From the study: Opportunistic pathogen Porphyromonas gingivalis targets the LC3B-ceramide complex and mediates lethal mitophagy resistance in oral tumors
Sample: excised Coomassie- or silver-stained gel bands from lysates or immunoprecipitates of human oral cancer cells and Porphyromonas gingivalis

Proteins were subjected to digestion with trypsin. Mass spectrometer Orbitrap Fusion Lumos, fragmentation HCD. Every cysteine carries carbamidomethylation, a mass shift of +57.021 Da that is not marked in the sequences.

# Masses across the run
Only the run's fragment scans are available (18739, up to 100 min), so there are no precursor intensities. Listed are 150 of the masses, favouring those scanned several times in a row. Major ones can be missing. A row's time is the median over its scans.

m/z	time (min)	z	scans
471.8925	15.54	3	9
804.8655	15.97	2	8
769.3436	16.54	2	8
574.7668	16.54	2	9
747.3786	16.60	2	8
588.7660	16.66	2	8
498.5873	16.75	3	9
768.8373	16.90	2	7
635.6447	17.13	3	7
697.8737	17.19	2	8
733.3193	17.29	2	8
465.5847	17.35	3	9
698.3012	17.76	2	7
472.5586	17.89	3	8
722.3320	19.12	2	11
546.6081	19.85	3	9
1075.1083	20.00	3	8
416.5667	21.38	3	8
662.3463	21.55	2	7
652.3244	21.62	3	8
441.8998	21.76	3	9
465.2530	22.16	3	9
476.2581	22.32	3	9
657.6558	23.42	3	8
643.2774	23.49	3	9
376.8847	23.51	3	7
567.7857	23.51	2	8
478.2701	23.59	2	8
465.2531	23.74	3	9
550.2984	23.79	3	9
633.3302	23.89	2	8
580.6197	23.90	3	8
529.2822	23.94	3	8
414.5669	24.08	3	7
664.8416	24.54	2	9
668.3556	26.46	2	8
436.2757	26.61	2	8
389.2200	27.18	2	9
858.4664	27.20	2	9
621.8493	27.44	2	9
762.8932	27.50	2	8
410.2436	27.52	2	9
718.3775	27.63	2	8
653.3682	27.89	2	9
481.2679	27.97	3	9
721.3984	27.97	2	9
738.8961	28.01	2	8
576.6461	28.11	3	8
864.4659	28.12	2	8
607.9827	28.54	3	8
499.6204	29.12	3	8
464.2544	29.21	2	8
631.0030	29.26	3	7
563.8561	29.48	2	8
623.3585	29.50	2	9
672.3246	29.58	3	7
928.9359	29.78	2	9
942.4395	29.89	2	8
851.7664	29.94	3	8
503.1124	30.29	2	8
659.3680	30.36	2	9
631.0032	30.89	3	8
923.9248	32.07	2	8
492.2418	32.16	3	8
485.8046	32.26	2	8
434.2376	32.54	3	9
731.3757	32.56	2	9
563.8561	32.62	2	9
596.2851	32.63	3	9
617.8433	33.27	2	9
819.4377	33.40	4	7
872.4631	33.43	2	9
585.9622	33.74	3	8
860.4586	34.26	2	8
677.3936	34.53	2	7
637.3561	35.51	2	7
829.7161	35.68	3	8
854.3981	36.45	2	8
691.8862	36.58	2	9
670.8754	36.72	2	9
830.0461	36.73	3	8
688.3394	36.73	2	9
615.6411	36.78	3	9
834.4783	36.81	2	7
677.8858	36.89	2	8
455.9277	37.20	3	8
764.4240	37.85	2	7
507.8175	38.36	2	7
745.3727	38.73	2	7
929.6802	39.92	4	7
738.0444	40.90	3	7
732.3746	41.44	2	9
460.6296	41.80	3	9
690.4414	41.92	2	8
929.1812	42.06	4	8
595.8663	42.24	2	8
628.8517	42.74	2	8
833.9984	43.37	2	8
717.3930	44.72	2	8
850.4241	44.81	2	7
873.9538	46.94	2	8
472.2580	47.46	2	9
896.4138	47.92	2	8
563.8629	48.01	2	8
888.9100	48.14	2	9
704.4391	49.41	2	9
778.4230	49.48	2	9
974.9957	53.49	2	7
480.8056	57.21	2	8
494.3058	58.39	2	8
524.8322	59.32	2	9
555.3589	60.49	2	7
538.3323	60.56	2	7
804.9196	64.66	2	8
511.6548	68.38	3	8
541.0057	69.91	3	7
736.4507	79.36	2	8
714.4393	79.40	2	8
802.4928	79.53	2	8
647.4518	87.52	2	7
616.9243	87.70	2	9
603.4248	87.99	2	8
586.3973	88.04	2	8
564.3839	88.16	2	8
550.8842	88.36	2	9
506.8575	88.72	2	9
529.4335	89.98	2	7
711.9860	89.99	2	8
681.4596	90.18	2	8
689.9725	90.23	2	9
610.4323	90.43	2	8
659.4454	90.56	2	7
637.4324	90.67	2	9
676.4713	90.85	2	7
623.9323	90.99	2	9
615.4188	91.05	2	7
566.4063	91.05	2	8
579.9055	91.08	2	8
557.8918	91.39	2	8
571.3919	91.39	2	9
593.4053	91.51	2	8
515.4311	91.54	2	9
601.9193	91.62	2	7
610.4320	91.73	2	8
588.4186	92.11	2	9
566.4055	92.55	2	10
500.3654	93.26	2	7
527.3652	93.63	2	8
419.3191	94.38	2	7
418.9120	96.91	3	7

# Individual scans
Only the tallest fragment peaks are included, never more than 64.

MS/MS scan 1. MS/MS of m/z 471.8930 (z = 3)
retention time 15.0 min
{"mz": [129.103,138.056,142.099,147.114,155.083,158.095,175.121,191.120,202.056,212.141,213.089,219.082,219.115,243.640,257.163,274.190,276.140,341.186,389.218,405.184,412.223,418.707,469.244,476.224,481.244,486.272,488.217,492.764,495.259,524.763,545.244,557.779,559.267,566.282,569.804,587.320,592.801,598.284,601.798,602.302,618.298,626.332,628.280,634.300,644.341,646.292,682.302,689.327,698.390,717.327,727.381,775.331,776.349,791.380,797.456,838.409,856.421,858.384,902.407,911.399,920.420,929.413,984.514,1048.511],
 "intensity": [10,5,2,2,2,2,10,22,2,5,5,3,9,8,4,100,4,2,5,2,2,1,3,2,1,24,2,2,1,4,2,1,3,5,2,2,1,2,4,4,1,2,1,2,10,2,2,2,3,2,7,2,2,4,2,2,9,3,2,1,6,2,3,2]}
Interpretation: FAM(ox)KEM(ox)GTPDVR (prob. 99%)
Protein: Large ribosomal subunit protein eL31 (RPL31, P62899)
Marked peaks: 158.095 = y1-NH3, 175.121 = y1, 191.120 = a2, 213.089 = internal PD, 219.082 = internal AM(ox), 219.115 = b2, 243.640 = y4++, 257.163 = y2-NH3, 274.190 = y2, 276.140 = internal M(ox)K, 389.218 = y3, 405.184 = internal M(ox)KE, 469.244 = y4-NH3, 476.224 = internal AM(ox)KE, 486.272 = y4, 492.764 = y9-CH4SO++, 524.763 = y9++, 566.282 = y10-CH4SO++, 587.320 = y5, 598.284 = y10++, 626.332 = y6-H2O, 644.341 = y6, 727.381 = y7-CH4SO, 791.380 = y7, 856.421 = y8-CH4SO, 902.407 = y8-H2O, 920.420 = y8, 984.514 = y9-CH4SO, 1048.511 = y9

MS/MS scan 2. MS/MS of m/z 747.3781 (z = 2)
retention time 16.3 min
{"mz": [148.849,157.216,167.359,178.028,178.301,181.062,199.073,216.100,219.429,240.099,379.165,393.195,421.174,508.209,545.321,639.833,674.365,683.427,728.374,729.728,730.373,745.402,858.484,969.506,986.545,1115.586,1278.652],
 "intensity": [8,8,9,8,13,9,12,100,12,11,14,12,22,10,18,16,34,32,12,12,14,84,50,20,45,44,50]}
Interpretation: SQYEQLAEQNRK (prob. 99%)
Protein: Keratin, type I cytoskeletal 10 (KRT10, P13645) (or a close relative), a common contaminant
Marked peaks: 199.073 = b2-NH3, 216.100 = b2, 379.165 = b3, 421.174 = internal QYE, 508.209 = b4, 545.321 = y4, 639.833 = y10++, 674.365 = y5, 728.374 = y6-NH3, 745.402 = y6, 858.484 = y7, 969.506 = y8-NH3, 986.545 = y8, 1115.586 = y9, 1278.652 = y10

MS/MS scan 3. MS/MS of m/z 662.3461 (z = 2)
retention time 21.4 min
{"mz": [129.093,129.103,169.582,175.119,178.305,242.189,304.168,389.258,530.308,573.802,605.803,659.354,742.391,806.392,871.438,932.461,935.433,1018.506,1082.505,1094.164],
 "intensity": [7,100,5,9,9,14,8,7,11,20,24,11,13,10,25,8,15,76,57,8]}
Interpretation: IKFEM(ox)EQNLR (prob. 99%)
Protein: Keratin, type I cytoskeletal 9 (KRT9, P35527) (or a close relative), a common contaminant
Marked peaks: 175.119 = y1, 242.189 = b2, 389.258 = b3, 530.308 = y4, 573.802 = y9-CH4SO++, 605.803 = y9++, 659.354 = y5, 742.391 = y6-CH4SO, 806.392 = y6, 871.438 = y7-CH4SO, 935.433 = y7, 1018.506 = y8-CH4SO, 1082.505 = y8

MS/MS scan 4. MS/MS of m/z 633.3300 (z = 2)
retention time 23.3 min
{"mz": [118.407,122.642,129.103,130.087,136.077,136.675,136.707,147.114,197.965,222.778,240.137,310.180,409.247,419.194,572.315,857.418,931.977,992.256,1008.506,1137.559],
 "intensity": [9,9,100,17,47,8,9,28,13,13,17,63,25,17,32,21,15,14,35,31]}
Interpretation: KESYSVYVYK (prob. 99%)
Protein: Histone H2B type 1-D (H2BC5, P58876) (or a close relative)
Marked peaks: 129.103 = y1-H2O, 130.087 = y1-NH3, 136.077 = Imm-Y, 147.114 = y1, 240.137 = b2-H2O, 310.180 = y2, 409.247 = y3, 572.315 = y4, 857.418 = b7, 1008.506 = y8, 1137.559 = y9

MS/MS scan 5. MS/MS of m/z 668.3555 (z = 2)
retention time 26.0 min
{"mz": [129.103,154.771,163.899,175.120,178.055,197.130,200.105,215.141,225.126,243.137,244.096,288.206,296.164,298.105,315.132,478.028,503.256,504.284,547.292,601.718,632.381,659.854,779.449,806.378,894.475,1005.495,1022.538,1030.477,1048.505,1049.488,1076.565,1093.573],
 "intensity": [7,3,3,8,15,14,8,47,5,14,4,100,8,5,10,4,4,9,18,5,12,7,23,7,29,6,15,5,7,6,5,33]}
Interpretation: EIAQDFKTDLR (prob. 99%)
Protein: Histone H3.3 (H3-3A, P84243) (or a close relative)
Marked peaks: 175.120 = y1, 200.105 = internal AQ, 215.141 = a2, 225.126 = b2-H2O, 243.137 = b2, 244.096 = internal QD, 288.206 = y2, 296.164 = b3-H2O, 315.132 = internal AQD, 503.256 = y8-NH3++, 504.284 = y4, 547.292 = y9++, 632.381 = y5, 779.449 = y6, 894.475 = y7, 1022.538 = y8, 1048.505 = b9, 1093.573 = y9

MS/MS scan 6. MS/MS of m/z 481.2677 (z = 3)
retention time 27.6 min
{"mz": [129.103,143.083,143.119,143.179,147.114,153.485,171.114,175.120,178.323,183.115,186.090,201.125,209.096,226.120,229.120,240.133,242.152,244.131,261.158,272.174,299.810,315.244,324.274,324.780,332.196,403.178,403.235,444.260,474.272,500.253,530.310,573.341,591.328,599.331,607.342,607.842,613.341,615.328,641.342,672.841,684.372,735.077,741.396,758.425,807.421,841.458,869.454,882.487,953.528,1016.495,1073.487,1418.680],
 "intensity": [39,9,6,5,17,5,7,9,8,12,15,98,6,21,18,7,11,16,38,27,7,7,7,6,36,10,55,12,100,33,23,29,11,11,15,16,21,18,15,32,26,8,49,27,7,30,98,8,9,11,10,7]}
Interpretation: DLDRIAGQVAAANK (prob. 99%)
Protein: Small ribosomal subunit protein eS19 (RPS19, P39019)
Marked peaks: 129.103 = y1-H2O, 143.083 = internal AA, 143.119 = internal VA-CO, 147.114 = y1, 171.114 = internal VA, 186.090 = internal GQ, 201.125 = a2, 229.120 = b2, 242.152 = internal IAG, 244.131 = y2-NH3, 261.158 = y2, 332.196 = y3, 403.235 = y4, 474.272 = y5, 500.253 = b4, 573.341 = y6, 591.328 = b12++, 607.342 = y12++, 607.842 = y12++ isotope, 613.341 = b5, 684.372 = b6, 741.396 = b7, 758.425 = y8, 841.458 = a8, 869.454 = b8

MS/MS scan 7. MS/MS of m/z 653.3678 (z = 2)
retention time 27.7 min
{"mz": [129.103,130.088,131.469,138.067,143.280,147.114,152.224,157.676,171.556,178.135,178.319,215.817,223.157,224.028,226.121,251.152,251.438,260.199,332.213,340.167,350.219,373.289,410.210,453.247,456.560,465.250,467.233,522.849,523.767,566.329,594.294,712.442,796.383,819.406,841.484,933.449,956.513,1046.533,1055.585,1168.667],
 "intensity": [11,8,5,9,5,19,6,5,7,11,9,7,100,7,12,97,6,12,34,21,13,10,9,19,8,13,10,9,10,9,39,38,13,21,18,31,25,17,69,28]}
Interpretation: HLVDEPQNLIK (prob. 99%)
Protein: Albumin (ALB, P02769, Bos taurus), a common contaminant
Marked peaks: 129.103 = y1-H2O, 130.088 = y1-NH3, 147.114 = y1, 223.157 = a2, 226.121 = internal PQ, 251.152 = b2, 260.199 = y2, 332.213 = b3-H2O, 340.167 = internal PQN, 350.219 = b3, 410.210 = b7++, 453.247 = internal PQNL, 465.250 = b4, 467.233 = b8++, 523.767 = b9++, 594.294 = b5, 712.442 = y6, 819.406 = b7, 841.484 = y7, 933.449 = b8, 956.513 = y8, 1046.533 = b9, 1055.585 = y9, 1168.667 = y10

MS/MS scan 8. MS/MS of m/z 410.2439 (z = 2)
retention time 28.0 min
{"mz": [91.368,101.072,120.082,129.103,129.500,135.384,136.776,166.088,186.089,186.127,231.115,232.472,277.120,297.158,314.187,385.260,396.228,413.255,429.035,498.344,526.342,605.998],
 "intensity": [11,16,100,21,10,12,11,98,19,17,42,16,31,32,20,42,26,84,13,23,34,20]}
Interpretation: KGQVIQF (prob. 98%)
Protein: Large ribosomal subunit protein eL42 (RPL36A, P83881) (or a close relative)
Marked peaks: 101.072 = Imm-Q, 120.082 = Imm-F, 166.088 = y1, 186.089 = internal GQ, 186.127 = b2, 277.120 = y2-NH3, 297.158 = b3-NH3, 314.187 = b3, 385.260 = a4, 396.228 = b4-NH3, 413.255 = b4, 498.344 = a5, 526.342 = b5

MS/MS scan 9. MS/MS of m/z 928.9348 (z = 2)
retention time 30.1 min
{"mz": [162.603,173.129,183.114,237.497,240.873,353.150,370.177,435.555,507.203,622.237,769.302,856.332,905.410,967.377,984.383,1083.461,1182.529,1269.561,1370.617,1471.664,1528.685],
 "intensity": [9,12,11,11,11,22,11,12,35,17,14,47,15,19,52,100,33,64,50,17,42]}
Interpretation: VTQGTTSVVQSFN(deam)RGDC (prob. 98%)
Marked peaks: 173.129 = a2, 183.114 = b2-H2O, 507.203 = y4, 622.237 = y5, 769.302 = y6, 856.332 = y7, 967.377 = y8-NH3, 984.383 = y8, 1083.461 = y9, 1182.529 = y10, 1269.561 = y11, 1370.617 = y12, 1471.664 = y13, 1528.685 = y14

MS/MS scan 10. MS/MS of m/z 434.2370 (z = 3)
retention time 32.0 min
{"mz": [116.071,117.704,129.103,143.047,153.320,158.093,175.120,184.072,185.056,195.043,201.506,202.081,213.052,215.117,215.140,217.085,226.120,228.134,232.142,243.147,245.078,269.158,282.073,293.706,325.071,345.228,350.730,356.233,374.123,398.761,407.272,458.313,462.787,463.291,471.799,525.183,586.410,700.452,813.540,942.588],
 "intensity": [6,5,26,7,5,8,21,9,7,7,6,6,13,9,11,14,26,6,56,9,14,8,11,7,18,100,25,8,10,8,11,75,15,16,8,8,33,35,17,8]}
Interpretation: NDEELNKLLGR (prob. 99%)
Protein: Histone H2A type 1-B/E (H2AC4, P04908) (or a close relative)
Marked peaks: 158.093 = y1-NH3, 175.120 = y1, 202.081 = a2, 213.052 = b2-NH3, 215.117 = y2-NH3, 217.085 = internal DE-CO, 228.134 = internal LN, 232.142 = y2, 243.147 = internal NK, 245.078 = internal DE, 293.706 = y5++, 345.228 = y3, 350.730 = y6++, 356.233 = internal LNK, 374.123 = internal DEE, 398.761 = y7-NH3++, 407.272 = y7++, 458.313 = y4, 462.787 = y8-H2O++, 463.291 = y8-H2O++ isotope, 471.799 = y8++, 586.410 = y5, 700.452 = y6, 813.540 = y7, 942.588 = y8

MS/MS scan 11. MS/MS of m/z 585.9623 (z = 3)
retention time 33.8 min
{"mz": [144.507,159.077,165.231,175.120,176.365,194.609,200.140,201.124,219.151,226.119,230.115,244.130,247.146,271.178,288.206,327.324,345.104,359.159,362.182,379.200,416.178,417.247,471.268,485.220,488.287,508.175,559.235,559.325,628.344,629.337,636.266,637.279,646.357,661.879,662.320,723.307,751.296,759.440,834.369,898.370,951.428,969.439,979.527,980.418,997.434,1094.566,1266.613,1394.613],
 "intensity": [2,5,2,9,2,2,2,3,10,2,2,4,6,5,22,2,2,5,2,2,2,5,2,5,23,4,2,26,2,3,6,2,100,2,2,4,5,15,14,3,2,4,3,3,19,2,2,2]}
Interpretation: VFDKDGN(deam)GYISAAELR (prob. 99%)
Protein: Calmodulin-1 (CALM1, P0DP23)
Marked peaks: 159.077 = internal SA, 175.120 = y1, 201.124 = internal IS, 219.151 = a2, 230.115 = internal SAA, 244.130 = internal DK, 247.146 = b2, 271.178 = y2-NH3, 288.206 = y2, 345.104 = internal DGN(deam)G, 359.159 = internal DKD, 416.178 = internal DKDG, 417.247 = y3, 488.287 = y4, 559.325 = y5, 628.344 = y6-H2O, 629.337 = y6-NH3, 646.357 = y6, 662.320 = b6, 759.440 = y7, 834.369 = b8, 969.439 = a9, 979.527 = y9, 997.434 = b9, 1094.566 = y10, 1266.613 = y12

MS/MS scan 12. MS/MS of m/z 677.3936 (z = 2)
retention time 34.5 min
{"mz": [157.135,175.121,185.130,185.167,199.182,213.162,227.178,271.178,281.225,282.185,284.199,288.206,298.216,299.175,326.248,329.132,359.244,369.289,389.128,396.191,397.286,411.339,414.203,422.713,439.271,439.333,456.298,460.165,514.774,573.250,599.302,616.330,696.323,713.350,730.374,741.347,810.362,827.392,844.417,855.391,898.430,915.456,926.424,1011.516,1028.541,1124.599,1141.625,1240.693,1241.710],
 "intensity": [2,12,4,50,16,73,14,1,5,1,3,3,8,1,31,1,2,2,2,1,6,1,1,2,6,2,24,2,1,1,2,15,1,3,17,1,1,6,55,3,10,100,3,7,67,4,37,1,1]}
Interpretation: LVILANNCPALR (prob. 99%)
Protein: Large ribosomal subunit protein eL30 (RPL30, P62888)
Marked peaks: 157.135 = internal LA-CO, 175.121 = y1, 185.130 = internal LA, 185.167 = a2, 199.182 = internal IL-CO, 213.162 = b2, 227.178 = internal IL, 271.178 = y2-NH3, 282.185 = internal PAL, 288.206 = y2, 298.216 = internal ILA, 299.175 = internal LAN, 326.248 = b3, 329.132 = internal CPA, 359.244 = y3, 389.128 = internal NNC, 397.286 = internal VILA, 411.339 = a4, 414.203 = y7-NH3++, 422.713 = y7++, 439.271 = y4-NH3, 439.333 = b4, 456.298 = y4, 460.165 = internal ANNC, 514.774 = y9++, 599.302 = y5-NH3, 616.330 = y5, 713.350 = y6-NH3, 730.374 = y6, 827.392 = y7-NH3, 844.417 = y7, 898.430 = y8-NH3, 915.456 = y8, 1011.516 = y9-NH3, 1028.541 = y9, 1124.599 = y10-NH3, 1141.625 = y10, 1240.693 = y11

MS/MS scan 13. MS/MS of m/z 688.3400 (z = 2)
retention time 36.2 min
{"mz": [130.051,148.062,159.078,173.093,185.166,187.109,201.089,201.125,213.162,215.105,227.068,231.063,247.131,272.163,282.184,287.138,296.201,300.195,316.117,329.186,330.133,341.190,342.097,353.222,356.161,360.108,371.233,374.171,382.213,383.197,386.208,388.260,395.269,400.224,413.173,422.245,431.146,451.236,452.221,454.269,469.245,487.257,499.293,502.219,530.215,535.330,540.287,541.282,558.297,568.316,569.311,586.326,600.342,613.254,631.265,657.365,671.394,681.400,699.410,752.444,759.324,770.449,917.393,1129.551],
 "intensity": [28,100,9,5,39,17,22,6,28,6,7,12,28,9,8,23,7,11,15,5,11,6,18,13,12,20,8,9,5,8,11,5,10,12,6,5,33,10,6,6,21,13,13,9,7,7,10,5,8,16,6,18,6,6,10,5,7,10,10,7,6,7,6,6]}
Interpretation: IVSAQSLAEDDVE (prob. 99%)
Protein: Mitochondrial import receptor subunit TOM20 homolog (TOMM20, Q15388)
Marked peaks: 130.051 = y1-H2O, 148.062 = y1, 159.078 = internal SA, 173.093 = internal AE-CO, 185.166 = a2, 187.109 = internal VS, 201.089 = internal AE, 201.125 = internal SL, 213.162 = b2, 215.105 = internal DV, 231.063 = internal DD, 247.131 = y2, 272.163 = internal SLA, 282.184 = b3-H2O, 287.138 = internal SAQ, 300.195 = b3, 316.117 = internal AED, 329.186 = internal QSL, 330.133 = internal DDV, 342.097 = internal EDD-H2O, 353.222 = b4-H2O, 360.108 = internal EDD, 371.233 = b4, 374.171 = internal SAQS, 386.208 = internal VSAQ, 400.224 = internal AQSL, 431.146 = internal AEDD, 499.293 = b5, 568.316 = b6-H2O, 586.326 = b6, 681.400 = b7-H2O, 699.410 = b7, 752.444 = b8-H2O, 770.449 = b8, 1129.551 = b11

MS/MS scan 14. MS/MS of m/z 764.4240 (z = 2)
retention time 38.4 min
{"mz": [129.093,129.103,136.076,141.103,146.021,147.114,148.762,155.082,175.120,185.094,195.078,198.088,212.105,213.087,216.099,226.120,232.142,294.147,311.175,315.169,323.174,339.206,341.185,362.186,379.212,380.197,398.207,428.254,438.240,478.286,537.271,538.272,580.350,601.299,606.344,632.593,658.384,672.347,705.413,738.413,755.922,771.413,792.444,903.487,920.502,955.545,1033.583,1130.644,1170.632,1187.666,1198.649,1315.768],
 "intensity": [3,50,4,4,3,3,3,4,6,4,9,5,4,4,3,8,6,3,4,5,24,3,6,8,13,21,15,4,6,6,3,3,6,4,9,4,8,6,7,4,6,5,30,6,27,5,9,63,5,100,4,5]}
Interpretation: (fo)-PSKGPLQSVQVFGR (prob. 75%) or PS(fo)KGPLQSVQVFGR (prob. 15%)
Protein: Small ribosomal subunit protein uS9 (RPS16, P62249)
Marked peaks for the first candidate: 155.082 = internal GP, 175.120 = y1, 185.094 = a2, 195.078 = b2-H2O, 198.088 = internal QS-H2O, 213.087 = b2, 216.099 = internal QS, 232.142 = y2, 315.169 = internal QSV, 323.174 = b3-H2O, 339.206 = internal PLQ, 341.185 = b3, 362.186 = y3-NH3, 379.212 = y3, 380.197 = b4-H2O, 398.207 = b4, 428.254 = internal LQSV, 478.286 = y4, 606.344 = y5, 658.384 = y12++, 705.413 = y6, 755.922 = precursor-NH3++, 792.444 = y7, 903.487 = y8-NH3, 920.502 = y8, 1033.583 = y9, 1130.644 = y10, 1170.632 = y11-NH3, 1187.666 = y11, 1315.768 = y12

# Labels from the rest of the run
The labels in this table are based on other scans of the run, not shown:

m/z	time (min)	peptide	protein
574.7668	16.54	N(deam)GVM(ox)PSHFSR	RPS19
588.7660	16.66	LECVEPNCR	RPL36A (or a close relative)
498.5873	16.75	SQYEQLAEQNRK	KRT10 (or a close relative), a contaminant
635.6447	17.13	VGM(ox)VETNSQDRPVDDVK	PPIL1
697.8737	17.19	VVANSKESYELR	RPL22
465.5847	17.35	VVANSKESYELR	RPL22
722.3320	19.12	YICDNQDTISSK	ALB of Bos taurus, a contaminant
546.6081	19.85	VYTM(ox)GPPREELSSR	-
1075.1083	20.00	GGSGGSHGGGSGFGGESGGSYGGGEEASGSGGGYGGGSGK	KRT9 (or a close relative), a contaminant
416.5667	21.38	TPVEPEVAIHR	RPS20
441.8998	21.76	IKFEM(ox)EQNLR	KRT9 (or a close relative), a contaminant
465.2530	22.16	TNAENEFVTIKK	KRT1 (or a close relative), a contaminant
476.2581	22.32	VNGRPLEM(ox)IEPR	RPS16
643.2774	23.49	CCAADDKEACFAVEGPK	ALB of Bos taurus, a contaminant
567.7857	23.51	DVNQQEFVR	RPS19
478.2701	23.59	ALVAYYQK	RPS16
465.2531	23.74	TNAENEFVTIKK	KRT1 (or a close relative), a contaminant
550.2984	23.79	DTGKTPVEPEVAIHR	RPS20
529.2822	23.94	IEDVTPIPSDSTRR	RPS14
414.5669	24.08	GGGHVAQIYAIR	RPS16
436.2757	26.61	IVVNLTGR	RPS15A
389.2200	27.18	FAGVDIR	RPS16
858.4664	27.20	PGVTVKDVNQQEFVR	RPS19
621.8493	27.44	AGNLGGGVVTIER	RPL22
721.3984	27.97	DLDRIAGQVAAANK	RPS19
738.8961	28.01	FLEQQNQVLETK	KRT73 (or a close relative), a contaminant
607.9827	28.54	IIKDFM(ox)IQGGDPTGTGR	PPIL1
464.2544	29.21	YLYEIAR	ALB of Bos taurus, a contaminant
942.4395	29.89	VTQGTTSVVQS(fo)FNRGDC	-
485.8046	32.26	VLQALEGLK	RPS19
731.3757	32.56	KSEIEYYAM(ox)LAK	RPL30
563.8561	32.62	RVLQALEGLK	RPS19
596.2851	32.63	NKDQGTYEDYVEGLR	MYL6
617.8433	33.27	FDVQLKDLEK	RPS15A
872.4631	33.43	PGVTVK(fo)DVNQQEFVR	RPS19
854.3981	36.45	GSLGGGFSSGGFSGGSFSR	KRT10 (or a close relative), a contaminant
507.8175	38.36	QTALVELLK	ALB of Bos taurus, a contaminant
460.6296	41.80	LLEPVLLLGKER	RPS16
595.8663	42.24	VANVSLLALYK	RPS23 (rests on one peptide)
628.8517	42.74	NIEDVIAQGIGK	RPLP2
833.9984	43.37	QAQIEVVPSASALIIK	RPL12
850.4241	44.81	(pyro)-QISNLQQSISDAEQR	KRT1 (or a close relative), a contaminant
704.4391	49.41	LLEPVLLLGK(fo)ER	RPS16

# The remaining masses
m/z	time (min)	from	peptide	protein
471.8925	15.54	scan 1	FAM(ox)KEM(ox)GTPDVR	RPL31
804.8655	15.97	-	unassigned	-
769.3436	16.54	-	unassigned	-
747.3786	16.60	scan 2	SQYEQLAEQNRK	KRT10 (or a close relative), a contaminant
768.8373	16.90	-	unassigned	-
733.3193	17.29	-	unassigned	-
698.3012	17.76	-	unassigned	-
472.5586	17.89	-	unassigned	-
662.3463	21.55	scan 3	IKFEM(ox)EQNLR	KRT9 (or a close relative), a contaminant
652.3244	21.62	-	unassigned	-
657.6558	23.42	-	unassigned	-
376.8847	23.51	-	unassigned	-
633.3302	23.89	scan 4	KESYSVYVYK	H2BC5 (or a close relative)
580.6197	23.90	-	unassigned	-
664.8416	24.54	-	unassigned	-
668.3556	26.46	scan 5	EIAQDFKTDLR	H3-3A (or a close relative)
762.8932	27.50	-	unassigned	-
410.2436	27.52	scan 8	KGQVIQF	RPL36A (or a close relative)
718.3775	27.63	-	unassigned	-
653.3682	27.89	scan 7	HLVDEPQNLIK	ALB of Bos taurus, a contaminant
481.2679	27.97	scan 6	DLDRIAGQVAAANK	RPS19
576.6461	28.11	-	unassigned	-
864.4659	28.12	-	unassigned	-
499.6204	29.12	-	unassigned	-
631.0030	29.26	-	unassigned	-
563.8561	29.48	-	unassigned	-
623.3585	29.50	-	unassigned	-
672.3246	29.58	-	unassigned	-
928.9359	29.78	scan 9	VTQGTTSVVQSFN(deam)RGDC	-
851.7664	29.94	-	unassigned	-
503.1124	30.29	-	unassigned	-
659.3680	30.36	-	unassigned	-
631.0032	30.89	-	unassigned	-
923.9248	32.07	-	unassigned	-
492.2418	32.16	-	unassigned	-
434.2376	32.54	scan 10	NDEELNKLLGR	H2AC4 (or a close relative)
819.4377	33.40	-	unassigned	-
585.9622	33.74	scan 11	VFDKDGN(deam)GYISAAELR	CALM1
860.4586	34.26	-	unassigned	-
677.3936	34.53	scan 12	LVILANNCPALR	RPL30
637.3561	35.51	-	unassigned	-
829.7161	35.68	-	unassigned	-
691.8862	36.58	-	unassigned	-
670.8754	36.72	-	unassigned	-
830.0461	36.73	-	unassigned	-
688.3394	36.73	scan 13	IVSAQSLAEDDVE	TOMM20
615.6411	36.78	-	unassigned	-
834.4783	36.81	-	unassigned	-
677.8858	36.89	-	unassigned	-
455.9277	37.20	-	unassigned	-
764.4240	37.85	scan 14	(fo)-PSKGPLQSVQVFGR (site uncertain)	RPS16
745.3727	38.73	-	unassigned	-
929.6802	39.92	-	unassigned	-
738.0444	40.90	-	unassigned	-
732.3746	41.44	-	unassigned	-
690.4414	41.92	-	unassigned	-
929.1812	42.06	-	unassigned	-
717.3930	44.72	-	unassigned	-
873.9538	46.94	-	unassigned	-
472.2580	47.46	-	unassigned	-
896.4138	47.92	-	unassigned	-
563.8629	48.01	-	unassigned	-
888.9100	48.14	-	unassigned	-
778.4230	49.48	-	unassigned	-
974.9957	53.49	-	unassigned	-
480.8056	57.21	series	likely an ethoxylated polymer, in a series with steps of C2H4O	-
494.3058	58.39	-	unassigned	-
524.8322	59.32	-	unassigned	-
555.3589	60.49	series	likely an ethoxylated polymer, in a series with steps of C2H4O	-
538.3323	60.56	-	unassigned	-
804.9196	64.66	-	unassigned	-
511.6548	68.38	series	likely an ethoxylated polymer, in a series with steps of C2H4O	-
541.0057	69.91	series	likely an ethoxylated polymer, in a series with steps of C2H4O	-
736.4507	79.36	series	likely an ethoxylated polymer, in a series with steps of C2H4O	-
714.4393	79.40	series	likely an ethoxylated polymer, in a series with steps of C2H4O	-
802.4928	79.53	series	likely an ethoxylated polymer, in a series with steps of C2H4O	-
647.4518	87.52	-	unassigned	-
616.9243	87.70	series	likely an ethoxylated polymer, in a series with steps of C2H4O	-
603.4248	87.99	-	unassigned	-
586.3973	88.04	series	likely an ethoxylated polymer, in a series with steps of C2H4O	-
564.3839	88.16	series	likely an ethoxylated polymer, in a series with steps of C2H4O	-
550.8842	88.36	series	likely an ethoxylated polymer, in a series with steps of C2H4O	-
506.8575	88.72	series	likely an ethoxylated polymer, in a series with steps of C2H4O	-
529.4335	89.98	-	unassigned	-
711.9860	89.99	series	likely an ethoxylated polymer, in a series with steps of C2H4O	-
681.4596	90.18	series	likely an ethoxylated polymer, in a series with steps of C2H4O	-
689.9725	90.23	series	likely an ethoxylated polymer, in a series with steps of C2H4O	-
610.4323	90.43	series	likely an ethoxylated polymer, in a series with steps of C2H4O	-
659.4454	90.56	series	likely an ethoxylated polymer, in a series with steps of C2H4O	-
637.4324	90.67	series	likely an ethoxylated polymer, in a series with steps of C2H4O	-
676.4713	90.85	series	likely an ethoxylated polymer, in a series with steps of C2H4O	-
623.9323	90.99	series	likely an ethoxylated polymer, in a series with steps of C2H4O	-
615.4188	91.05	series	likely an ethoxylated polymer, in a series with steps of C2H4O	-
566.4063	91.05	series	likely an ethoxylated polymer, in a series with steps of C2H4O	-
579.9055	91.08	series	likely an ethoxylated polymer, in a series with steps of C2H4O	-
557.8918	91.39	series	likely an ethoxylated polymer, in a series with steps of C2H4O	-
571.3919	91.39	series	likely an ethoxylated polymer, in a series with steps of C2H4O	-
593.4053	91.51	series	likely an ethoxylated polymer, in a series with steps of C2H4O	-
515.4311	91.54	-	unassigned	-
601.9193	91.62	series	likely an ethoxylated polymer, in a series with steps of C2H4O	-
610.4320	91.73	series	likely an ethoxylated polymer, in a series with steps of C2H4O	-
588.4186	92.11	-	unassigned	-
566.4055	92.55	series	likely an ethoxylated polymer, in a series with steps of C2H4O	-
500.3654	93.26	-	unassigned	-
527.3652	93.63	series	likely an ethoxylated polymer, in a series with steps of C2H4O	-
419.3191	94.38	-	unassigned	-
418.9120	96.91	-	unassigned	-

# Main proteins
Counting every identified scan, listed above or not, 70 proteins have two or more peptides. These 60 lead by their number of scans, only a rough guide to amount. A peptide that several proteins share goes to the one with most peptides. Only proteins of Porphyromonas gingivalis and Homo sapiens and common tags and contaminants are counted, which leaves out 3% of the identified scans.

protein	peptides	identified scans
Albumin (ALB, P02769, Bos taurus), a common contaminant	36	170
Small ribosomal subunit protein uS9 (RPS16, P62249)	15	162
Small ribosomal subunit protein uS11 (RPS14, P62263)	10	109
Small ribosomal subunit protein eS19 (RPS19, P39019)	13	91
Keratin, type II cytoskeletal 1 (KRT1, P04264), a common contaminant	26	74
Small ribosomal subunit protein uS10 (RPS20, P60866)	6	67
Small ribosomal subunit protein uS8 (RPS15A, P62244)	9	62
Keratin, type I cytoskeletal 10 (KRT10, P13645), a common contaminant	21	59
Keratin, type I cytoskeletal 9 (KRT9, P35527), a common contaminant	14	49
Large ribosomal subunit protein eL30 (RPL30, P62888)	6	48
Trypsin (P00761, Sus scrofa), a common contaminant	3	39
Large ribosomal subunit protein uL14 (RPL23, P62829)	8	37
Keratin, type II cytoskeletal 2 epidermal (KRT2, P35908), a common contaminant	19	34
Large ribosomal subunit protein P2 (RPLP2, P05387)	7	31
Myosin light polypeptide 6 (MYL6, P60660)	7	30
Histone H2B type 1-D (H2BC5, P58876) (or a close relative)	6	30
Large ribosomal subunit protein eL22 (RPL22, P35268)	4	26
Histone H3.3 (H3-3A, P84243) (or a close relative)	6	23
Large ribosomal subunit protein eL31 (RPL31, P62899)	8	21
Large ribosomal subunit protein eL42 (RPL36A, P83881)	5	20
Histone H2A type 1-B/E (H2AC4, P04908) (or a close relative)	4	19
Calmodulin-1 (CALM1, P0DP23)	5	18
Microtubule-associated protein 1 light chain 3 beta 2 (MAP1LC3B2, A6NCE7) (or a close relative)	5	16
Large ribosomal subunit protein eL36 (RPL36, Q9Y3U8)	4	16
Keratin, type II cytoskeletal 5 (KRT5, P13647), a common contaminant	9	13
Small ribosomal subunit protein eS25 (RPS25, P62851)	4	13
Large ribosomal subunit protein uL11 (RPL12, P30050)	4	13
Small ribosomal subunit protein uS13 (RPS18, P62269)	5	10
Myosin regulatory light chain 12A (MYL12A, P19105) (or a close relative)	5	10
Small nuclear ribonucleoprotein Sm D2 (SNRPD2, P62316)	4	10
Keratin, type I cytoskeletal 14 (KRT14, P02533), a common contaminant	7	9
Mediator of RNA polymerase II transcription subunit 31 (MED31, Q9Y3C7)	4	9
Small ribosomal subunit protein uS17 (RPS11, P62280)	6	8
DNA-directed RNA polymerases I, II, and III subunit RPABC3 (POLR2H, P52434)	4	8
Peptidyl-prolyl cis-trans isomerase-like 1 (PPIL1, Q9Y3C6)	4	8
Small ribosomal subunit protein eS26 (RPS26, P62854)	2	8
Peptidyl-prolyl cis-trans isomerase A (PPIA, P62937)	6	7
Single-stranded DNA-binding protein, mitochondrial (SSBP1, Q04837)	5	6
Large ribosomal subunit protein eL33 (RPL35A, P18077)	4	6
Protein mago nashi homolog 2 (MAGOHB, Q96A72)	3	6
Splicing factor 3B subunit 6 (SF3B6, Q9Y3B4)	3	6
Large ribosomal subunit protein eL34 (RPL34, P49207)	2	6
Small ribosomal subunit protein eS17 (RPS17, P08708)	4	5
Mediator of RNA polymerase II transcription subunit 22 (MED22, Q15528)	3	5
ORM1-like protein 1 (ORMDL1, Q9P0S3) (or a close relative)	2	5
Cytochrome c oxidase subunit 4 isoform 1, mitochondrial (COX4I1, P13073)	3	4
Small nuclear ribonucleoprotein Sm D3 (SNRPD3, P62318)	2	4
Mitochondrial import receptor subunit TOM20 homolog (TOMM20, Q15388)	2	4
Elongin-B (ELOB, Q15370)	2	4
Protein dpy-30 homolog (DPY30, Q9C005)	2	4
Gem-associated protein 6 (GEMIN6, Q8WXD5)	2	4
Peptidyl-prolyl cis-trans isomerase H (PPIH, O43447)	3	3
Actin, cytoplasmic 2 (ACTG1, P63261) (or a close relative)	2	3
Cofilin-1 (CFL1, P23528)	2	3
OCIA domain-containing protein 2 (OCIAD2, Q56VL3)	2	3
Large ribosomal subunit protein eL27 (RPL27, P61353)	2	3
Small ribosomal subunit protein uS3m (MRPS24, Q96EL2)	2	3
Small nuclear ribonucleoprotein Sm D1 (SNRPD1, P62314)	2	3
Signal recognition particle 14 kDa protein (SRP14, P37108)	2	3
Golgi-associated plant pathogenesis-related protein 1 (GLIPR2, Q9H4G4)	2	2